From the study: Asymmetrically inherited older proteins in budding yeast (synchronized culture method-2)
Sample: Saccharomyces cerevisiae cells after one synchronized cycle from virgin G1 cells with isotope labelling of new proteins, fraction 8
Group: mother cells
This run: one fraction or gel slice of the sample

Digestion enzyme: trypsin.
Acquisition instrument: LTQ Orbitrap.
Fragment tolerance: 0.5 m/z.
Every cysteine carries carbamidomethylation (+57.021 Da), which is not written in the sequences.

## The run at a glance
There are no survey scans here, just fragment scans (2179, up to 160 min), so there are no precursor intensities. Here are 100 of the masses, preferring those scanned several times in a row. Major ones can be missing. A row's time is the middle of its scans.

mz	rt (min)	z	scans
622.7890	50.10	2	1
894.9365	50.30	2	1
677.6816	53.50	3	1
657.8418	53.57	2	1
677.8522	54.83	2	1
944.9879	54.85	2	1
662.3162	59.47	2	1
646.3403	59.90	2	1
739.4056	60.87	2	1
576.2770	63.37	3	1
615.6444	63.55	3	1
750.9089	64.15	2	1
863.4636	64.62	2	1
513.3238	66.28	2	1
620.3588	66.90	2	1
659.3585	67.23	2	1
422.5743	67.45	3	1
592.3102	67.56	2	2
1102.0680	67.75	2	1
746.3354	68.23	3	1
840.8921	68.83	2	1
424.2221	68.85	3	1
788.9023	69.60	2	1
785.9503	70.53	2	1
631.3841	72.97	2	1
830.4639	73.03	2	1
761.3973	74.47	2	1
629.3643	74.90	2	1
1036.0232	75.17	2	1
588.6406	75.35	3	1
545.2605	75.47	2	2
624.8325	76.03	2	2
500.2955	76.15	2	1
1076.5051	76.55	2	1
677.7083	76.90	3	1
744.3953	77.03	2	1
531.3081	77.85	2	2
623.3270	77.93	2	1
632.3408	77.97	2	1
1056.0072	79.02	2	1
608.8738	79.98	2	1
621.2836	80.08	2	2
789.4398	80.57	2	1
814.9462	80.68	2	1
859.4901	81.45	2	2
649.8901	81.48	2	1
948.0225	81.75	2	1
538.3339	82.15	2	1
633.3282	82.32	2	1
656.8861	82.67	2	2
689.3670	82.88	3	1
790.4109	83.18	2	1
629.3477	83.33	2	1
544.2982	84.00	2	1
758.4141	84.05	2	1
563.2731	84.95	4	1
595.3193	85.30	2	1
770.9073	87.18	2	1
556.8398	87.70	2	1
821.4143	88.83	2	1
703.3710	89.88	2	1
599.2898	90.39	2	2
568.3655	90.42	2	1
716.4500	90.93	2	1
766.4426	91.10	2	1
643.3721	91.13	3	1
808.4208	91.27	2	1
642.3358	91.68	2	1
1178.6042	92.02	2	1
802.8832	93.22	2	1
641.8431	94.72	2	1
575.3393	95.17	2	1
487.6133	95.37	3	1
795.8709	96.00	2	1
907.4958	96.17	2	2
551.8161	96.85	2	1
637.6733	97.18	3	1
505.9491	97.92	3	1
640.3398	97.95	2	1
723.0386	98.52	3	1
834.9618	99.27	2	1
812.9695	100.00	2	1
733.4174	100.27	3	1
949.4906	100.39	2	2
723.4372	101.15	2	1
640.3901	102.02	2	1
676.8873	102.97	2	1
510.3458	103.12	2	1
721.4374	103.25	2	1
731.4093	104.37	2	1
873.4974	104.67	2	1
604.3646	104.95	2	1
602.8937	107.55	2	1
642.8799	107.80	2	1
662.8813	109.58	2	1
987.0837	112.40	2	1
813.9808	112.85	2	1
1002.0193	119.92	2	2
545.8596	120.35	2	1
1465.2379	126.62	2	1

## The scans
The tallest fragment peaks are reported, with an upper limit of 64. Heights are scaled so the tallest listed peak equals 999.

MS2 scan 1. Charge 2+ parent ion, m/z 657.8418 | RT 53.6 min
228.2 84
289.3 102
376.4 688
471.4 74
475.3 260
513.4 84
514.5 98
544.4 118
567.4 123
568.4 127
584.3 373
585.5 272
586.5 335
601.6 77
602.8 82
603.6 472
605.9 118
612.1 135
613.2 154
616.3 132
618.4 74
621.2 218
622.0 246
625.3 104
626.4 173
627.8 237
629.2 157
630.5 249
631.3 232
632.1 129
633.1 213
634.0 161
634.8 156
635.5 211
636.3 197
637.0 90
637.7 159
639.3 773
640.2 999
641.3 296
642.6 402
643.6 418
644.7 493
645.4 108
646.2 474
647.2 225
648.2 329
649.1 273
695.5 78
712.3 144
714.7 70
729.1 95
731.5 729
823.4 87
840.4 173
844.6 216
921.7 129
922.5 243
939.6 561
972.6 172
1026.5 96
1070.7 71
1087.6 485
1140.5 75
Peptide candidates:
* NLDQIQQVSNR, probability 99%
Source protein: Protein transport protein SEC9 (SEC9, P40357)
Annotation: {"y2": 289.3, "y3": 376.4, "y4": 475.3, "y6": 731.5, "y7": 844.6, "y8": 972.6, "y9": 1087.6, "y9++": 544.4, "b2": 228.2, "b4": 471.4, "b5": 584.3, "b6": 712.3, "b7": 840.4, "b8": 939.6, "b9": 1026.5, "b10": 1140.5, "y9-NH3": 1070.7, "b6-NH3": 695.5, "b7-NH3": 823.4, "b8-NH3": 922.5}

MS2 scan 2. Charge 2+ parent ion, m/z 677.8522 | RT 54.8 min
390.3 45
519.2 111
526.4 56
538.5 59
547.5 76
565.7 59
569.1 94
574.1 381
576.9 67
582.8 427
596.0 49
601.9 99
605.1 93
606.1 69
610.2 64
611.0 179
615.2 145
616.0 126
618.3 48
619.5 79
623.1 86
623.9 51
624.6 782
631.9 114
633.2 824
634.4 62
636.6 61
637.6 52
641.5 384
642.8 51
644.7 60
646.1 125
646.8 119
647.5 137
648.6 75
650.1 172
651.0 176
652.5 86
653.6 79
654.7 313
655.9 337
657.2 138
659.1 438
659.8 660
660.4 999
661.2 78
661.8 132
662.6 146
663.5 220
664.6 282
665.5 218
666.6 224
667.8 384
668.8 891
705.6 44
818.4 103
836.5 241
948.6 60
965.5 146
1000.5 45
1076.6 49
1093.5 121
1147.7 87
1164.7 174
Peptide candidates:
* QLIHASSVEQATA, probability 99%
Source protein: Large ribosomal subunit protein uL29m (MRPL4, P36517)
Annotation: {"y4": 390.3, "y5": 519.2, "y6": 618.3, "y10": 1000.5, "b8": 836.5, "b9": 965.5, "b10": 1093.5, "b11": 1164.7, "b11++": 582.8, "b8-H2O": 818.4, "b9-NH3": 948.6, "b10-NH3": 1076.6, "b11-NH3": 1147.7, "precursor-H2O++": 668.8}

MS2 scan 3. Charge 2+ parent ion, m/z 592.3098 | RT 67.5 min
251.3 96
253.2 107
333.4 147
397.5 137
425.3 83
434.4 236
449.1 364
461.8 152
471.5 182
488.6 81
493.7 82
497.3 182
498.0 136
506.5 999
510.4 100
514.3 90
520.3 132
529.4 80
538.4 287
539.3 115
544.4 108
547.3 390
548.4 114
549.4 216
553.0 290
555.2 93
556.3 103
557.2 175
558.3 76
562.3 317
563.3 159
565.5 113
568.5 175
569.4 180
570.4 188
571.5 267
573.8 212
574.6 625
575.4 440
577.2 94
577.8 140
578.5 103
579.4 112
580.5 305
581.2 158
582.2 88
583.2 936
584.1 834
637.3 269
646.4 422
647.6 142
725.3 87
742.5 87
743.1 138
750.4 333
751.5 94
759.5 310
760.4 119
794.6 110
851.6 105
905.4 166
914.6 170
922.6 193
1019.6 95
Peptide candidates:
* GDDHLVITWK, probability 99%
Source protein: Transcription elongation factor SPT6 (SPT6, P23615)
Annotation: {"y2": 333.4, "y3": 434.4, "y4": 547.3, "y5": 646.4, "y6": 759.5, "y7++": 449.1, "y8++": 506.5, "b4": 425.3, "b5": 538.4, "b6": 637.3, "b7": 750.4, "b8": 851.6, "y4-H2O": 529.4, "y6-NH3": 742.5, "b5-H2O": 520.3, "b9-H2O": 1019.6, "precursor-H2O++": 583.2, "b5 13C": 539.3, "y4 13C": 548.4, "y5 13C": 647.6, "b7 13C": 751.5, "y6 13C": 760.4}

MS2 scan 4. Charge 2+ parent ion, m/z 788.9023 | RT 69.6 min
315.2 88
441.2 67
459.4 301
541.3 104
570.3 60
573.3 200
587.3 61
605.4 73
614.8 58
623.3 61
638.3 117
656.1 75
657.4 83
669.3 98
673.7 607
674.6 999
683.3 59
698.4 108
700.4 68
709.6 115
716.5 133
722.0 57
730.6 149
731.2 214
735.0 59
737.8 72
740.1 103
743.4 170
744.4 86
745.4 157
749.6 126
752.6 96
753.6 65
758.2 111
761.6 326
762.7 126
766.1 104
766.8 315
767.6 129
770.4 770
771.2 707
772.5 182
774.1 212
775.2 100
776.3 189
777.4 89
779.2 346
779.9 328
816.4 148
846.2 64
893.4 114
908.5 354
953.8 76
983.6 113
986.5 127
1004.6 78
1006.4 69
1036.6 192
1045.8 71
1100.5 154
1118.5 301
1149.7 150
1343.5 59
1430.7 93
Peptide candidates:
* ADQILQFSTNPQSK, probability 99%
Source protein: Exportin-1 (CRM1, P30822)
Annotation: {"y4": 459.4, "y5": 573.3, "y6": 674.6, "y7": 761.6, "y8": 908.5, "y9": 1036.6, "y10": 1149.7, "b3": 315.2, "b5": 541.3, "b6": 669.3, "b7": 816.4, "b9": 1004.6, "b10": 1118.5, "b13": 1430.7, "y4-H2O": 441.2, "y6-NH3": 657.4, "y7-H2O": 743.4, "b9-H2O": 986.5, "b10-H2O": 1100.5, "precursor-H2O++": 779.9, "y7-H2O 13C": 744.4, "y7 13C": 762.7}

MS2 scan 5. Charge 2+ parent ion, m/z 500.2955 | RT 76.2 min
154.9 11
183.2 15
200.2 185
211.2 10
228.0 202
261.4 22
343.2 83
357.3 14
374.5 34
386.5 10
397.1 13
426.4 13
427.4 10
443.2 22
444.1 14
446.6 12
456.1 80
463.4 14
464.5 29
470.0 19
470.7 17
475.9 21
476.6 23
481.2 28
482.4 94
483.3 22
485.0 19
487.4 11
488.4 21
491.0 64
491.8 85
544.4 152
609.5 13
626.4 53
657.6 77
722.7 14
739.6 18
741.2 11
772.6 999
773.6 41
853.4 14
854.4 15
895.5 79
Peptide candidates:
* NIDIGLLNK, probability 99%
Source protein: 26S proteasome regulatory subunit RPN2 (RPN2, P32565)
Annotation: {"y2": 261.4, "y3": 374.5, "y5": 544.4, "y6": 657.6, "y7": 772.6, "y8++": 443.2, "b2": 228.0, "b3": 343.2, "b4": 456.1, "b6": 626.4, "a2": 200.2, "y7 13C": 773.6}

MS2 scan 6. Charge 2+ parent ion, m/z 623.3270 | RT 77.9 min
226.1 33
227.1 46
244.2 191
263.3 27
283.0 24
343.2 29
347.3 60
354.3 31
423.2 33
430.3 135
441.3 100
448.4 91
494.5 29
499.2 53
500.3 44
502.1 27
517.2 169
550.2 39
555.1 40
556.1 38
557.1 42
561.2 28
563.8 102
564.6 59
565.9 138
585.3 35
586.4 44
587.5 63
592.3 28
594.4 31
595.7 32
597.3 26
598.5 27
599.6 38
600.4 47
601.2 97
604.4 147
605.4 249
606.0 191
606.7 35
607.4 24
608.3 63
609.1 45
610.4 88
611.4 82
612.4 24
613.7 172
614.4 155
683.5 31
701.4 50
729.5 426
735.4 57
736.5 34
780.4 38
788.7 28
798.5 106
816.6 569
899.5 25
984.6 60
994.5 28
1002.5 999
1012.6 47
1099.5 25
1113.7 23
Peptide candidates:
* DQWSPALTLSK, probability 99%
Source protein: Ubiquitin-conjugating enzyme E2 4 (UBC4, P15731) (or a close relative)
Annotation: {"y3": 347.3, "y4": 448.4, "y7": 729.5, "y8": 816.6, "y9": 1002.5, "y10++": 565.9, "b2": 244.2, "b3": 430.3, "b4": 517.2, "b7": 798.5, "b8": 899.5, "b9": 1012.6, "y10-NH3": 1113.7, "b2-H2O": 226.1, "b2-NH3": 227.1, "b4-H2O": 499.2, "b5-NH3": 597.3, "b7-H2O": 780.4, "b9-H2O": 994.5}

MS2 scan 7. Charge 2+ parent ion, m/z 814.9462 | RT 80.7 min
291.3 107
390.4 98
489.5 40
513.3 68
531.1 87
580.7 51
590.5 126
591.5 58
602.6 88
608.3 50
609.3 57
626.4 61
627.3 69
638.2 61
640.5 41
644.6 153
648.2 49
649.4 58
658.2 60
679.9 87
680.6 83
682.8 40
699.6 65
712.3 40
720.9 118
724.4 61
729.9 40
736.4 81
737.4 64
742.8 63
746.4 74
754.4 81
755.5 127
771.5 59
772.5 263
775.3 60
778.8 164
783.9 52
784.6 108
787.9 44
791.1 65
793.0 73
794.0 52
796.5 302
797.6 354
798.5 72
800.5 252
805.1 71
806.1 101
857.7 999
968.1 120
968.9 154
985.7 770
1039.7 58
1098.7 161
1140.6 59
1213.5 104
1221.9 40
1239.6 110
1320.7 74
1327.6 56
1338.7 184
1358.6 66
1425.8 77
Peptide candidates:
* STLNDIQGPITVVSGK, probability 99%
Source protein: Ribosome biogenesis protein BMS1 (BMS1, Q08965)
Annotation: {"y3": 291.3, "y4": 390.4, "y5": 489.5, "y6": 590.5, "y8": 800.5, "y9": 857.7, "y10": 985.7, "y11": 1098.7, "y12": 1213.5, "y14++": 720.9, "y15++": 771.5, "b5": 531.1, "b6": 644.6, "b7": 772.5, "b10": 1039.7, "b11": 1140.6, "b12": 1239.6, "b13": 1338.7, "b14": 1425.8, "b5-H2O": 513.3, "b6-H2O": 626.4, "b6-NH3": 627.3, "b7-H2O": 754.4, "b7-NH3": 755.5, "b12-H2O": 1221.9, "b13-H2O": 1320.7, "precursor-H2O++": 806.1, "y6 13C": 591.5}

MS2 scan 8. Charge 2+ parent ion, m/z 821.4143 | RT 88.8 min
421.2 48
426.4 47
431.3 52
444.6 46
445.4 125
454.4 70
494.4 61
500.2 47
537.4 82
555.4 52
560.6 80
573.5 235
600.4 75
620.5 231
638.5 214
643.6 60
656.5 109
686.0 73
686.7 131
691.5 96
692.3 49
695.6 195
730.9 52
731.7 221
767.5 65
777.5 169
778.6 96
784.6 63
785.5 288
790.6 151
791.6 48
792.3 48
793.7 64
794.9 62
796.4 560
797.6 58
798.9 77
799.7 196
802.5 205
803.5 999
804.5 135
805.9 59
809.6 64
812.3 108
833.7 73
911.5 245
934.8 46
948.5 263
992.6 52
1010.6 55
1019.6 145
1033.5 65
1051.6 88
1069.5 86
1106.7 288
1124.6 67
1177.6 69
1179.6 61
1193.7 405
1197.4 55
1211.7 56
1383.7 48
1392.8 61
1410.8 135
Peptide candidates:
* FSTISSADFIQNVGR, probability 99%
Source protein: Proteasome component ECM29 (ECM29, P38737)
Annotation: {"y4": 445.4, "y5": 573.5, "y6": 686.7, "y7": 833.7, "y8": 948.5, "y9": 1019.6, "y10": 1106.7, "y11": 1193.7, "b8": 809.6, "b10": 1069.5, "b13": 1410.8, "y5-H2O": 555.4, "y13-H2O++": 695.6, "b4-H2O": 431.3, "b10-H2O": 1051.6, "b11-H2O": 1179.6, "b13-H2O": 1392.8, "a4": 421.2}

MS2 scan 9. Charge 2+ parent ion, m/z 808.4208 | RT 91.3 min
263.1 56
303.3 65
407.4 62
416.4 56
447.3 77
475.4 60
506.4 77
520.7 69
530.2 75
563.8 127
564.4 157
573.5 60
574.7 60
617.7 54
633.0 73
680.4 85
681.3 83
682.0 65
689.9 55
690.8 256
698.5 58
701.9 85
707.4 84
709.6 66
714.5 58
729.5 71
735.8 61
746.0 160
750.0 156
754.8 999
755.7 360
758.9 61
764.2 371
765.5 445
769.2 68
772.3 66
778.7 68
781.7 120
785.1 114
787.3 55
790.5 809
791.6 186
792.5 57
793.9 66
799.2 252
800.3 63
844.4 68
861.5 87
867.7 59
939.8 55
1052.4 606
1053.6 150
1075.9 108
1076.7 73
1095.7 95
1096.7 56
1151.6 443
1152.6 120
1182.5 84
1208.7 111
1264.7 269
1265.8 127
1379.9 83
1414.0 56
Peptide candidates:
* TTLSSTHGPGIVIDFA, probability 99%
Source protein: Large ribosomal subunit protein uL1m (MRPL1, Q04599)
Annotation: {"y5": 564.4, "y11++": 563.8, "y14++": 707.4, "b11": 1052.4, "b12": 1151.6, "b13": 1264.7, "b14": 1379.9, "b15++": 764.2, "y4-H2O": 447.3, "b6-H2O": 573.5, "precursor-H2O++": 799.2, "b11 13C": 1053.6, "b12 13C": 1152.6, "b13 13C": 1265.8}

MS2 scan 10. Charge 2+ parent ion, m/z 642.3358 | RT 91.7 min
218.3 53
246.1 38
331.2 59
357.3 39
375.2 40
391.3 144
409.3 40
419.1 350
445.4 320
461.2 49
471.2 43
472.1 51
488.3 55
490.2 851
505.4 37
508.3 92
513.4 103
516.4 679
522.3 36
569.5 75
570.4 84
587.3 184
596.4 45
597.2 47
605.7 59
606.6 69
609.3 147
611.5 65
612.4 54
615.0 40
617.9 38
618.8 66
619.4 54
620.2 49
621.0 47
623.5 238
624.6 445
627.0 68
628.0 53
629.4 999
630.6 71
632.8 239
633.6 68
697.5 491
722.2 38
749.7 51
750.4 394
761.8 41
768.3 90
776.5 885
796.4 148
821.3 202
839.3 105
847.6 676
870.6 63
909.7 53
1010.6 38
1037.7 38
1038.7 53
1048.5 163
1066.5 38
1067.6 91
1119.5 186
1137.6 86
Peptide candidates:
* ESGYAFIANLAK, probability 99%
Source protein: Importin subunit beta-4 (KAP123, P40069)
Annotation: {"y2": 218.3, "y3": 331.2, "y4": 445.4, "y5": 516.4, "y6": 629.4, "y7": 776.5, "y8": 847.6, "y9": 1010.6, "y10": 1067.6, "b5": 508.3, "b7": 768.3, "b8": 839.3, "b10": 1066.5, "b11": 1137.6, "y6-H2O": 611.5, "b5-H2O": 490.2, "b7-H2O": 750.4, "b8-H2O": 821.3, "b10-H2O": 1048.5, "b11-H2O": 1119.5, "a3": 246.1, "a4": 409.3}

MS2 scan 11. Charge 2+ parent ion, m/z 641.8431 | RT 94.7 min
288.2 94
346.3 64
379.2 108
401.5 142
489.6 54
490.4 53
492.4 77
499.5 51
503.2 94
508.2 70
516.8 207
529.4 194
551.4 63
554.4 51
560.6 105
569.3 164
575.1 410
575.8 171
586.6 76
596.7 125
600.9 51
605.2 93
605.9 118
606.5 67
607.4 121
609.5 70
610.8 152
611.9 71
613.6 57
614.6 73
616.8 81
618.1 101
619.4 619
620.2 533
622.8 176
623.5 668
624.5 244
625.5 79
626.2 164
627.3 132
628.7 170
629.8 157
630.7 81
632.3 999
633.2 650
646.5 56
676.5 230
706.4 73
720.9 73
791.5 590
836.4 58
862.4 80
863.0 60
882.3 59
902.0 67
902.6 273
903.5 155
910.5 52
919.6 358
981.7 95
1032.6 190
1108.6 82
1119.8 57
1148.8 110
Peptide candidates:
* YSLQDFQILR, probability 99%
Source protein: cAMP-dependent protein kinase type 1 (TPK1, P06244)
Annotation: {"y2": 288.2, "y4": 529.4, "y5": 676.5, "y6": 791.5, "y7": 919.6, "y8": 1032.6, "y8++": 516.8, "y9": 1119.8, "y9++": 560.6, "b4": 492.4, "b5": 607.4, "b7": 882.3, "b9": 1108.6, "y9-H2O++": 551.4, "b3-H2O": 346.3}

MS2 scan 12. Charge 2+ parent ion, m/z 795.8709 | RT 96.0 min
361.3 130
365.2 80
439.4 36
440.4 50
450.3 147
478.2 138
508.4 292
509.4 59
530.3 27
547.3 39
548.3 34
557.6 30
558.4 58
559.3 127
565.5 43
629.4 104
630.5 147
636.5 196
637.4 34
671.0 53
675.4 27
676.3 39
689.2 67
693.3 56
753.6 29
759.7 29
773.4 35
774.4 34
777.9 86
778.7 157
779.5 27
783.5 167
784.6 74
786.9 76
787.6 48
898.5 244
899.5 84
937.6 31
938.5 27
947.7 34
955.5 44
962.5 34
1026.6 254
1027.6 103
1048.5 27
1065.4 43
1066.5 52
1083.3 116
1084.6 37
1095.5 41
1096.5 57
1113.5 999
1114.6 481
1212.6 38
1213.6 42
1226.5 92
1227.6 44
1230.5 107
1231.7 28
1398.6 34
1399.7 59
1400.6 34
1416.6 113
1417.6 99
Peptide candidates:
* YSNISQDFQFWR, probability 99%
Source protein: ABC transporter ATP-binding protein ARB1 (ARB1, P40024)
Annotation: {"y2": 361.3, "y3": 508.4, "y4": 636.5, "y5": 783.5, "y6": 898.5, "y7": 1026.6, "y8": 1113.5, "y9": 1226.5, "y10++": 671.0, "b3": 365.2, "b4": 478.2, "b5": 565.5, "b6": 693.3, "b8": 955.5, "b9": 1083.3, "b10": 1230.5, "b11": 1416.6, "y8-H2O": 1095.5, "y8-NH3": 1096.5, "b5-H2O": 547.3, "b6-H2O": 675.4, "b6-NH3": 676.3, "b8-H2O": 937.6, "b9-H2O": 1065.4, "b9-NH3": 1066.5, "b10-H2O": 1212.6, "b10-NH3": 1213.6, "b11-H2O": 1398.6, "b11-NH3": 1399.7, "a4": 450.3, "precursor-H2O++": 786.9, "y3 13C": 509.4, "y4 13C": 637.4, "y5 13C": 784.6, "y6 13C": 899.5, "y7 13C": 1027.6, "y8 13C": 1114.6, "y9 13C": 1227.6, "b11-NH3 13C": 1400.6, "b11 13C": 1417.6}

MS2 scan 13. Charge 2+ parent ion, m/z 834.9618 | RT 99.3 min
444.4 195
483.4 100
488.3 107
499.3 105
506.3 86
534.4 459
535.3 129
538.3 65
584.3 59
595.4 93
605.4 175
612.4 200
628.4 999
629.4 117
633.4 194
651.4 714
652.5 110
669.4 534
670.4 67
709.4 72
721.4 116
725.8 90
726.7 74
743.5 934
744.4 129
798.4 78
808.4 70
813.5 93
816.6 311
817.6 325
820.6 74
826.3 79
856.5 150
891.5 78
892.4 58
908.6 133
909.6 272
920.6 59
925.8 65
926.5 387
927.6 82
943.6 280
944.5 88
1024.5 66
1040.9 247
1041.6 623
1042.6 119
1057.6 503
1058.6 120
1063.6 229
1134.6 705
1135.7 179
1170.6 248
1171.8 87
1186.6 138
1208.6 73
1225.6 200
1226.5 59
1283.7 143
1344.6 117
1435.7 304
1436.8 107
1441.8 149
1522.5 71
Peptide candidates:
* NISALINSLDPSPISK, probability 99%
Source protein: Vacuole transporter chaperone complex subunit 5 (VTC5, P38966)
Annotation: {"y4": 444.4, "y6": 628.4, "y7": 743.5, "y8": 856.5, "y9": 943.6, "y10": 1057.6, "y11": 1170.6, "y12": 1283.7, "y14": 1441.8, "y14++": 721.4, "b5": 499.3, "b6": 612.4, "b8": 813.5, "b9": 926.5, "b10": 1041.6, "b12": 1225.6, "b14": 1435.7, "y12-H2O++": 633.4, "b6-NH3": 595.4, "b7-NH3": 709.4, "b9-H2O": 908.6, "b9-NH3": 909.6, "b10-NH3": 1024.5, "b12-NH3": 1208.6, "a6": 584.3, "y6 13C": 629.4, "y7 13C": 744.4, "b9 13C": 927.6, "y9 13C": 944.5, "b10 13C": 1042.6, "y10 13C": 1058.6, "y11 13C": 1171.8, "b12 13C": 1226.5, "b14 13C": 1436.8}

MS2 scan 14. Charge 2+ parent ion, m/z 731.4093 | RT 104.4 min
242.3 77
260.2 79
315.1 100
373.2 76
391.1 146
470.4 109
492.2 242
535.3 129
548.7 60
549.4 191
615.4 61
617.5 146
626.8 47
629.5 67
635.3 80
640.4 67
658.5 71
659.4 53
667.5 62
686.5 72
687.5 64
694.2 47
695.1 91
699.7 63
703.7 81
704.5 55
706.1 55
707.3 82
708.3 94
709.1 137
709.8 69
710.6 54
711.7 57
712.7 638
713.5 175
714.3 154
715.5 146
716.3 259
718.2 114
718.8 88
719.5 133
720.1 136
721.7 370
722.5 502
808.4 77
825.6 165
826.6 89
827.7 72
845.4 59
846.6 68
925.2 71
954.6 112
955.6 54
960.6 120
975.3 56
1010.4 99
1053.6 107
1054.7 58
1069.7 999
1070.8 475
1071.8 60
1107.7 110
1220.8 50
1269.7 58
Peptide candidates:
* QLLFNNDFPLLK, probability 99%
Source protein: Exosome complex component RRP40 (RRP40, Q08285)
Annotation: {"y2": 260.2, "y3": 373.2, "y4": 470.4, "y5": 617.5, "y7": 846.6, "y8": 960.6, "y9": 1107.7, "y10": 1220.8, "y11++": 667.5, "b7": 845.4, "precursor-H2O++": 722.5}

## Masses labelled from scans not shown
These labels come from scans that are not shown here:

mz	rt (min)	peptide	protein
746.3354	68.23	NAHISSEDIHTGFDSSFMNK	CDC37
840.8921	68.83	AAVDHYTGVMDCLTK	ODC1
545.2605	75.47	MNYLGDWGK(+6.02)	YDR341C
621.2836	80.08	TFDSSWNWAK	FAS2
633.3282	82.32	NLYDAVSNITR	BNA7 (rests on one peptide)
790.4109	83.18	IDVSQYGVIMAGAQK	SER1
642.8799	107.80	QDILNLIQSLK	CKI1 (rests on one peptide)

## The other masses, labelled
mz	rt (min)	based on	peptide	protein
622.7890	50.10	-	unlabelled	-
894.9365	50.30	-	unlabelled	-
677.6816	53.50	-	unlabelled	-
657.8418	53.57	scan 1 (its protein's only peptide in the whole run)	NLDQIQQVSNR	SEC9 (rests on one peptide)
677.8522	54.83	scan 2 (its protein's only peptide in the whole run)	QLIHASSVEQATA	MRPL4 (rests on one peptide)
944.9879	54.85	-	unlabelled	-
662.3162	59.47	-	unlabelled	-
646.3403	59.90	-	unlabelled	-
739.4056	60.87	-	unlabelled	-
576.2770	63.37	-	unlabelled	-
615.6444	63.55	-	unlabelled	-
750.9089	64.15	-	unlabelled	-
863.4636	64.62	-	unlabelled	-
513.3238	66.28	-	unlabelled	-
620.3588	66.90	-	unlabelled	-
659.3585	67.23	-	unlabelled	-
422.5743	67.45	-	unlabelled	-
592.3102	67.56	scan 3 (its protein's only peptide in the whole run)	GDDHLVITWK	SPT6 (rests on one peptide)
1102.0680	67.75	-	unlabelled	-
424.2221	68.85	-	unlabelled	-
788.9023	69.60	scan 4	ADQILQFSTNPQSK	CRM1
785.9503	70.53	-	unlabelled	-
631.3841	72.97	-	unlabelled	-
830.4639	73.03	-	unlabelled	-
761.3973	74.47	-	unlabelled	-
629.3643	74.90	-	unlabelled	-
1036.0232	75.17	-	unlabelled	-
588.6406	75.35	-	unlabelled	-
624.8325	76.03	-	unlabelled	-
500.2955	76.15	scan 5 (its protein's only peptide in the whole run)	NIDIGLLNK	RPN2 (rests on one peptide)
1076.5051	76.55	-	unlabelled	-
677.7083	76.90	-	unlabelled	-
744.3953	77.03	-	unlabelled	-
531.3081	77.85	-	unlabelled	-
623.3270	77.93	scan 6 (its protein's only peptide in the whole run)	DQWSPALTLSK	UBC4 (or a close relative) (rests on one peptide)
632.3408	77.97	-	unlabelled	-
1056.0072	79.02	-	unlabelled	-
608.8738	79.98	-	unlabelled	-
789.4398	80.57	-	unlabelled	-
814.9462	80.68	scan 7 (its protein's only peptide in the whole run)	STLNDIQGPITVVSGK	BMS1 (rests on one peptide)
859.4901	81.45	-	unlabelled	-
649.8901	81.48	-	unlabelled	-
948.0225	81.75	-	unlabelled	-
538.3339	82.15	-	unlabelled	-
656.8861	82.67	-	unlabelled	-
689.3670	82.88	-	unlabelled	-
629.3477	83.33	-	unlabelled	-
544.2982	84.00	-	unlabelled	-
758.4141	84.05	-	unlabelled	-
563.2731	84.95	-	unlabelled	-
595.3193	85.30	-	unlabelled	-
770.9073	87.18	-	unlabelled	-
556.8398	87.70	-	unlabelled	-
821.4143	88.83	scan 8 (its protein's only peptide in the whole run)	FSTISSADFIQNVGR	ECM29 (rests on one peptide)
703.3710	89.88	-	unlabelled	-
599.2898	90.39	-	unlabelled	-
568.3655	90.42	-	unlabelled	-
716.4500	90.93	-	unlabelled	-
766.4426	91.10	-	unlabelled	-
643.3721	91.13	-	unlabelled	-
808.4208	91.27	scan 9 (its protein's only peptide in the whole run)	TTLSSTHGPGIVIDFA	MRPL1 (rests on one peptide)
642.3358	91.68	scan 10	ESGYAFIANLAK	KAP123
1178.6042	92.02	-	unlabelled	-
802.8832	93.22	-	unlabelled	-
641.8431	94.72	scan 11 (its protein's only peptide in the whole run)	YSLQDFQILR	TPK1 (rests on one peptide)
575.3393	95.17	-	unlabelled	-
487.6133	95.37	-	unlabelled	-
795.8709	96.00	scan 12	YSNISQDFQFWR	ARB1
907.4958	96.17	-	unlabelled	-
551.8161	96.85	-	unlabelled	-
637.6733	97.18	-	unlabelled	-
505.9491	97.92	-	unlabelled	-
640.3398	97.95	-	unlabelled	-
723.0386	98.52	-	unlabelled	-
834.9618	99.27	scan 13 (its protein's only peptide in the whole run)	NISALINSLDPSPISK	VTC5 (rests on one peptide)
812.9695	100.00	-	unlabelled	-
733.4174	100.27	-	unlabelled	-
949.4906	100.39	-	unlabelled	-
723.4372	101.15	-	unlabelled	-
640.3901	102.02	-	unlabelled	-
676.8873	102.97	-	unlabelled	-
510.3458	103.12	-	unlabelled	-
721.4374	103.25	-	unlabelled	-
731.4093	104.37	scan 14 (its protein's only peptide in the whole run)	QLLFNNDFPLLK	RRP40 (rests on one peptide)
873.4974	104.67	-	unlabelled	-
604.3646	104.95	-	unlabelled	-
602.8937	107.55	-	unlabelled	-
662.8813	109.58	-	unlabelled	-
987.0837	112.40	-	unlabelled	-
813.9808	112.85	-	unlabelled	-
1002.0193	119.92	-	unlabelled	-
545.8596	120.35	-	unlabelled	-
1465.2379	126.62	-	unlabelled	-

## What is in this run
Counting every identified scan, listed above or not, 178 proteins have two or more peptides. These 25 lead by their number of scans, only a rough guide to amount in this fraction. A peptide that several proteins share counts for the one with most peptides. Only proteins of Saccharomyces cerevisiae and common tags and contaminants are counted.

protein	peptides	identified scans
Phosphoglycerate kinase (PGK1, P00560)	2	40
Alcohol dehydrogenase 1 (ADH1, P00330)	3	29
Heat shock protein SSA1 (SSA1, P10591)	5	14
Pyruvate decarboxylase isozyme 1 (PDC1, P06169)	4	14
Fatty acid synthase subunit alpha (FAS2, P19097)	7	10
Pyruvate kinase 1 (CDC19, P00549)	7	8
Multifunctional protein URA2 (URA2, P07259)	7	8
Elongation factor 2 (EFT1, P32324)	4	8
Large ribosomal subunit protein uL14A (RPL23A, P0CX41)	2	7
Acetyl-CoA carboxylase (ACC1, Q00955)	6	6
Ribosome-associated molecular chaperone SSB2 (SSB2, P40150)	5	6
Cell wall mannoprotein HSP150 (HSP150, P32478)	5	6
ATP synthase subunit alpha, mitochondrial (ATP1, P07251)	5	6
Glutamate synthase [NADH] (GLT1, Q12680)	4	6
Eukaryotic peptide chain release factor GTP-binding subunit (SUP35, P05453)	3	6
Low specificity L-threonine aldolase (GLY1, P37303)	2	6
Glucose-6-phosphate 1-dehydrogenase (ZWF1, P11412)	5	5
Bifunctional purine biosynthesis protein ADE17 (ADE17, P38009)	5	5
Transposon Ty1-DR6 Gag-Pol polyprotein (TY1B-DR6, P0C2I3) (or a close relative)	4	5
Arginine--tRNA ligase, cytoplasmic (YDR341C, Q05506)	4	5
Heat shock protein 104 (HSP104, P31539)	4	5
Mannose-1-phosphate guanyltransferase (PSA1, P41940)	3	5
Alpha-1,2-mannosyltransferase MNN2 (MNN2, P38069)	3	5
Glutamate--tRNA ligase, cytoplasmic (GUS1, P46655)	3	5
S-adenosylmethionine synthase 2 (SAM2, P19358) (or a close relative)	2	5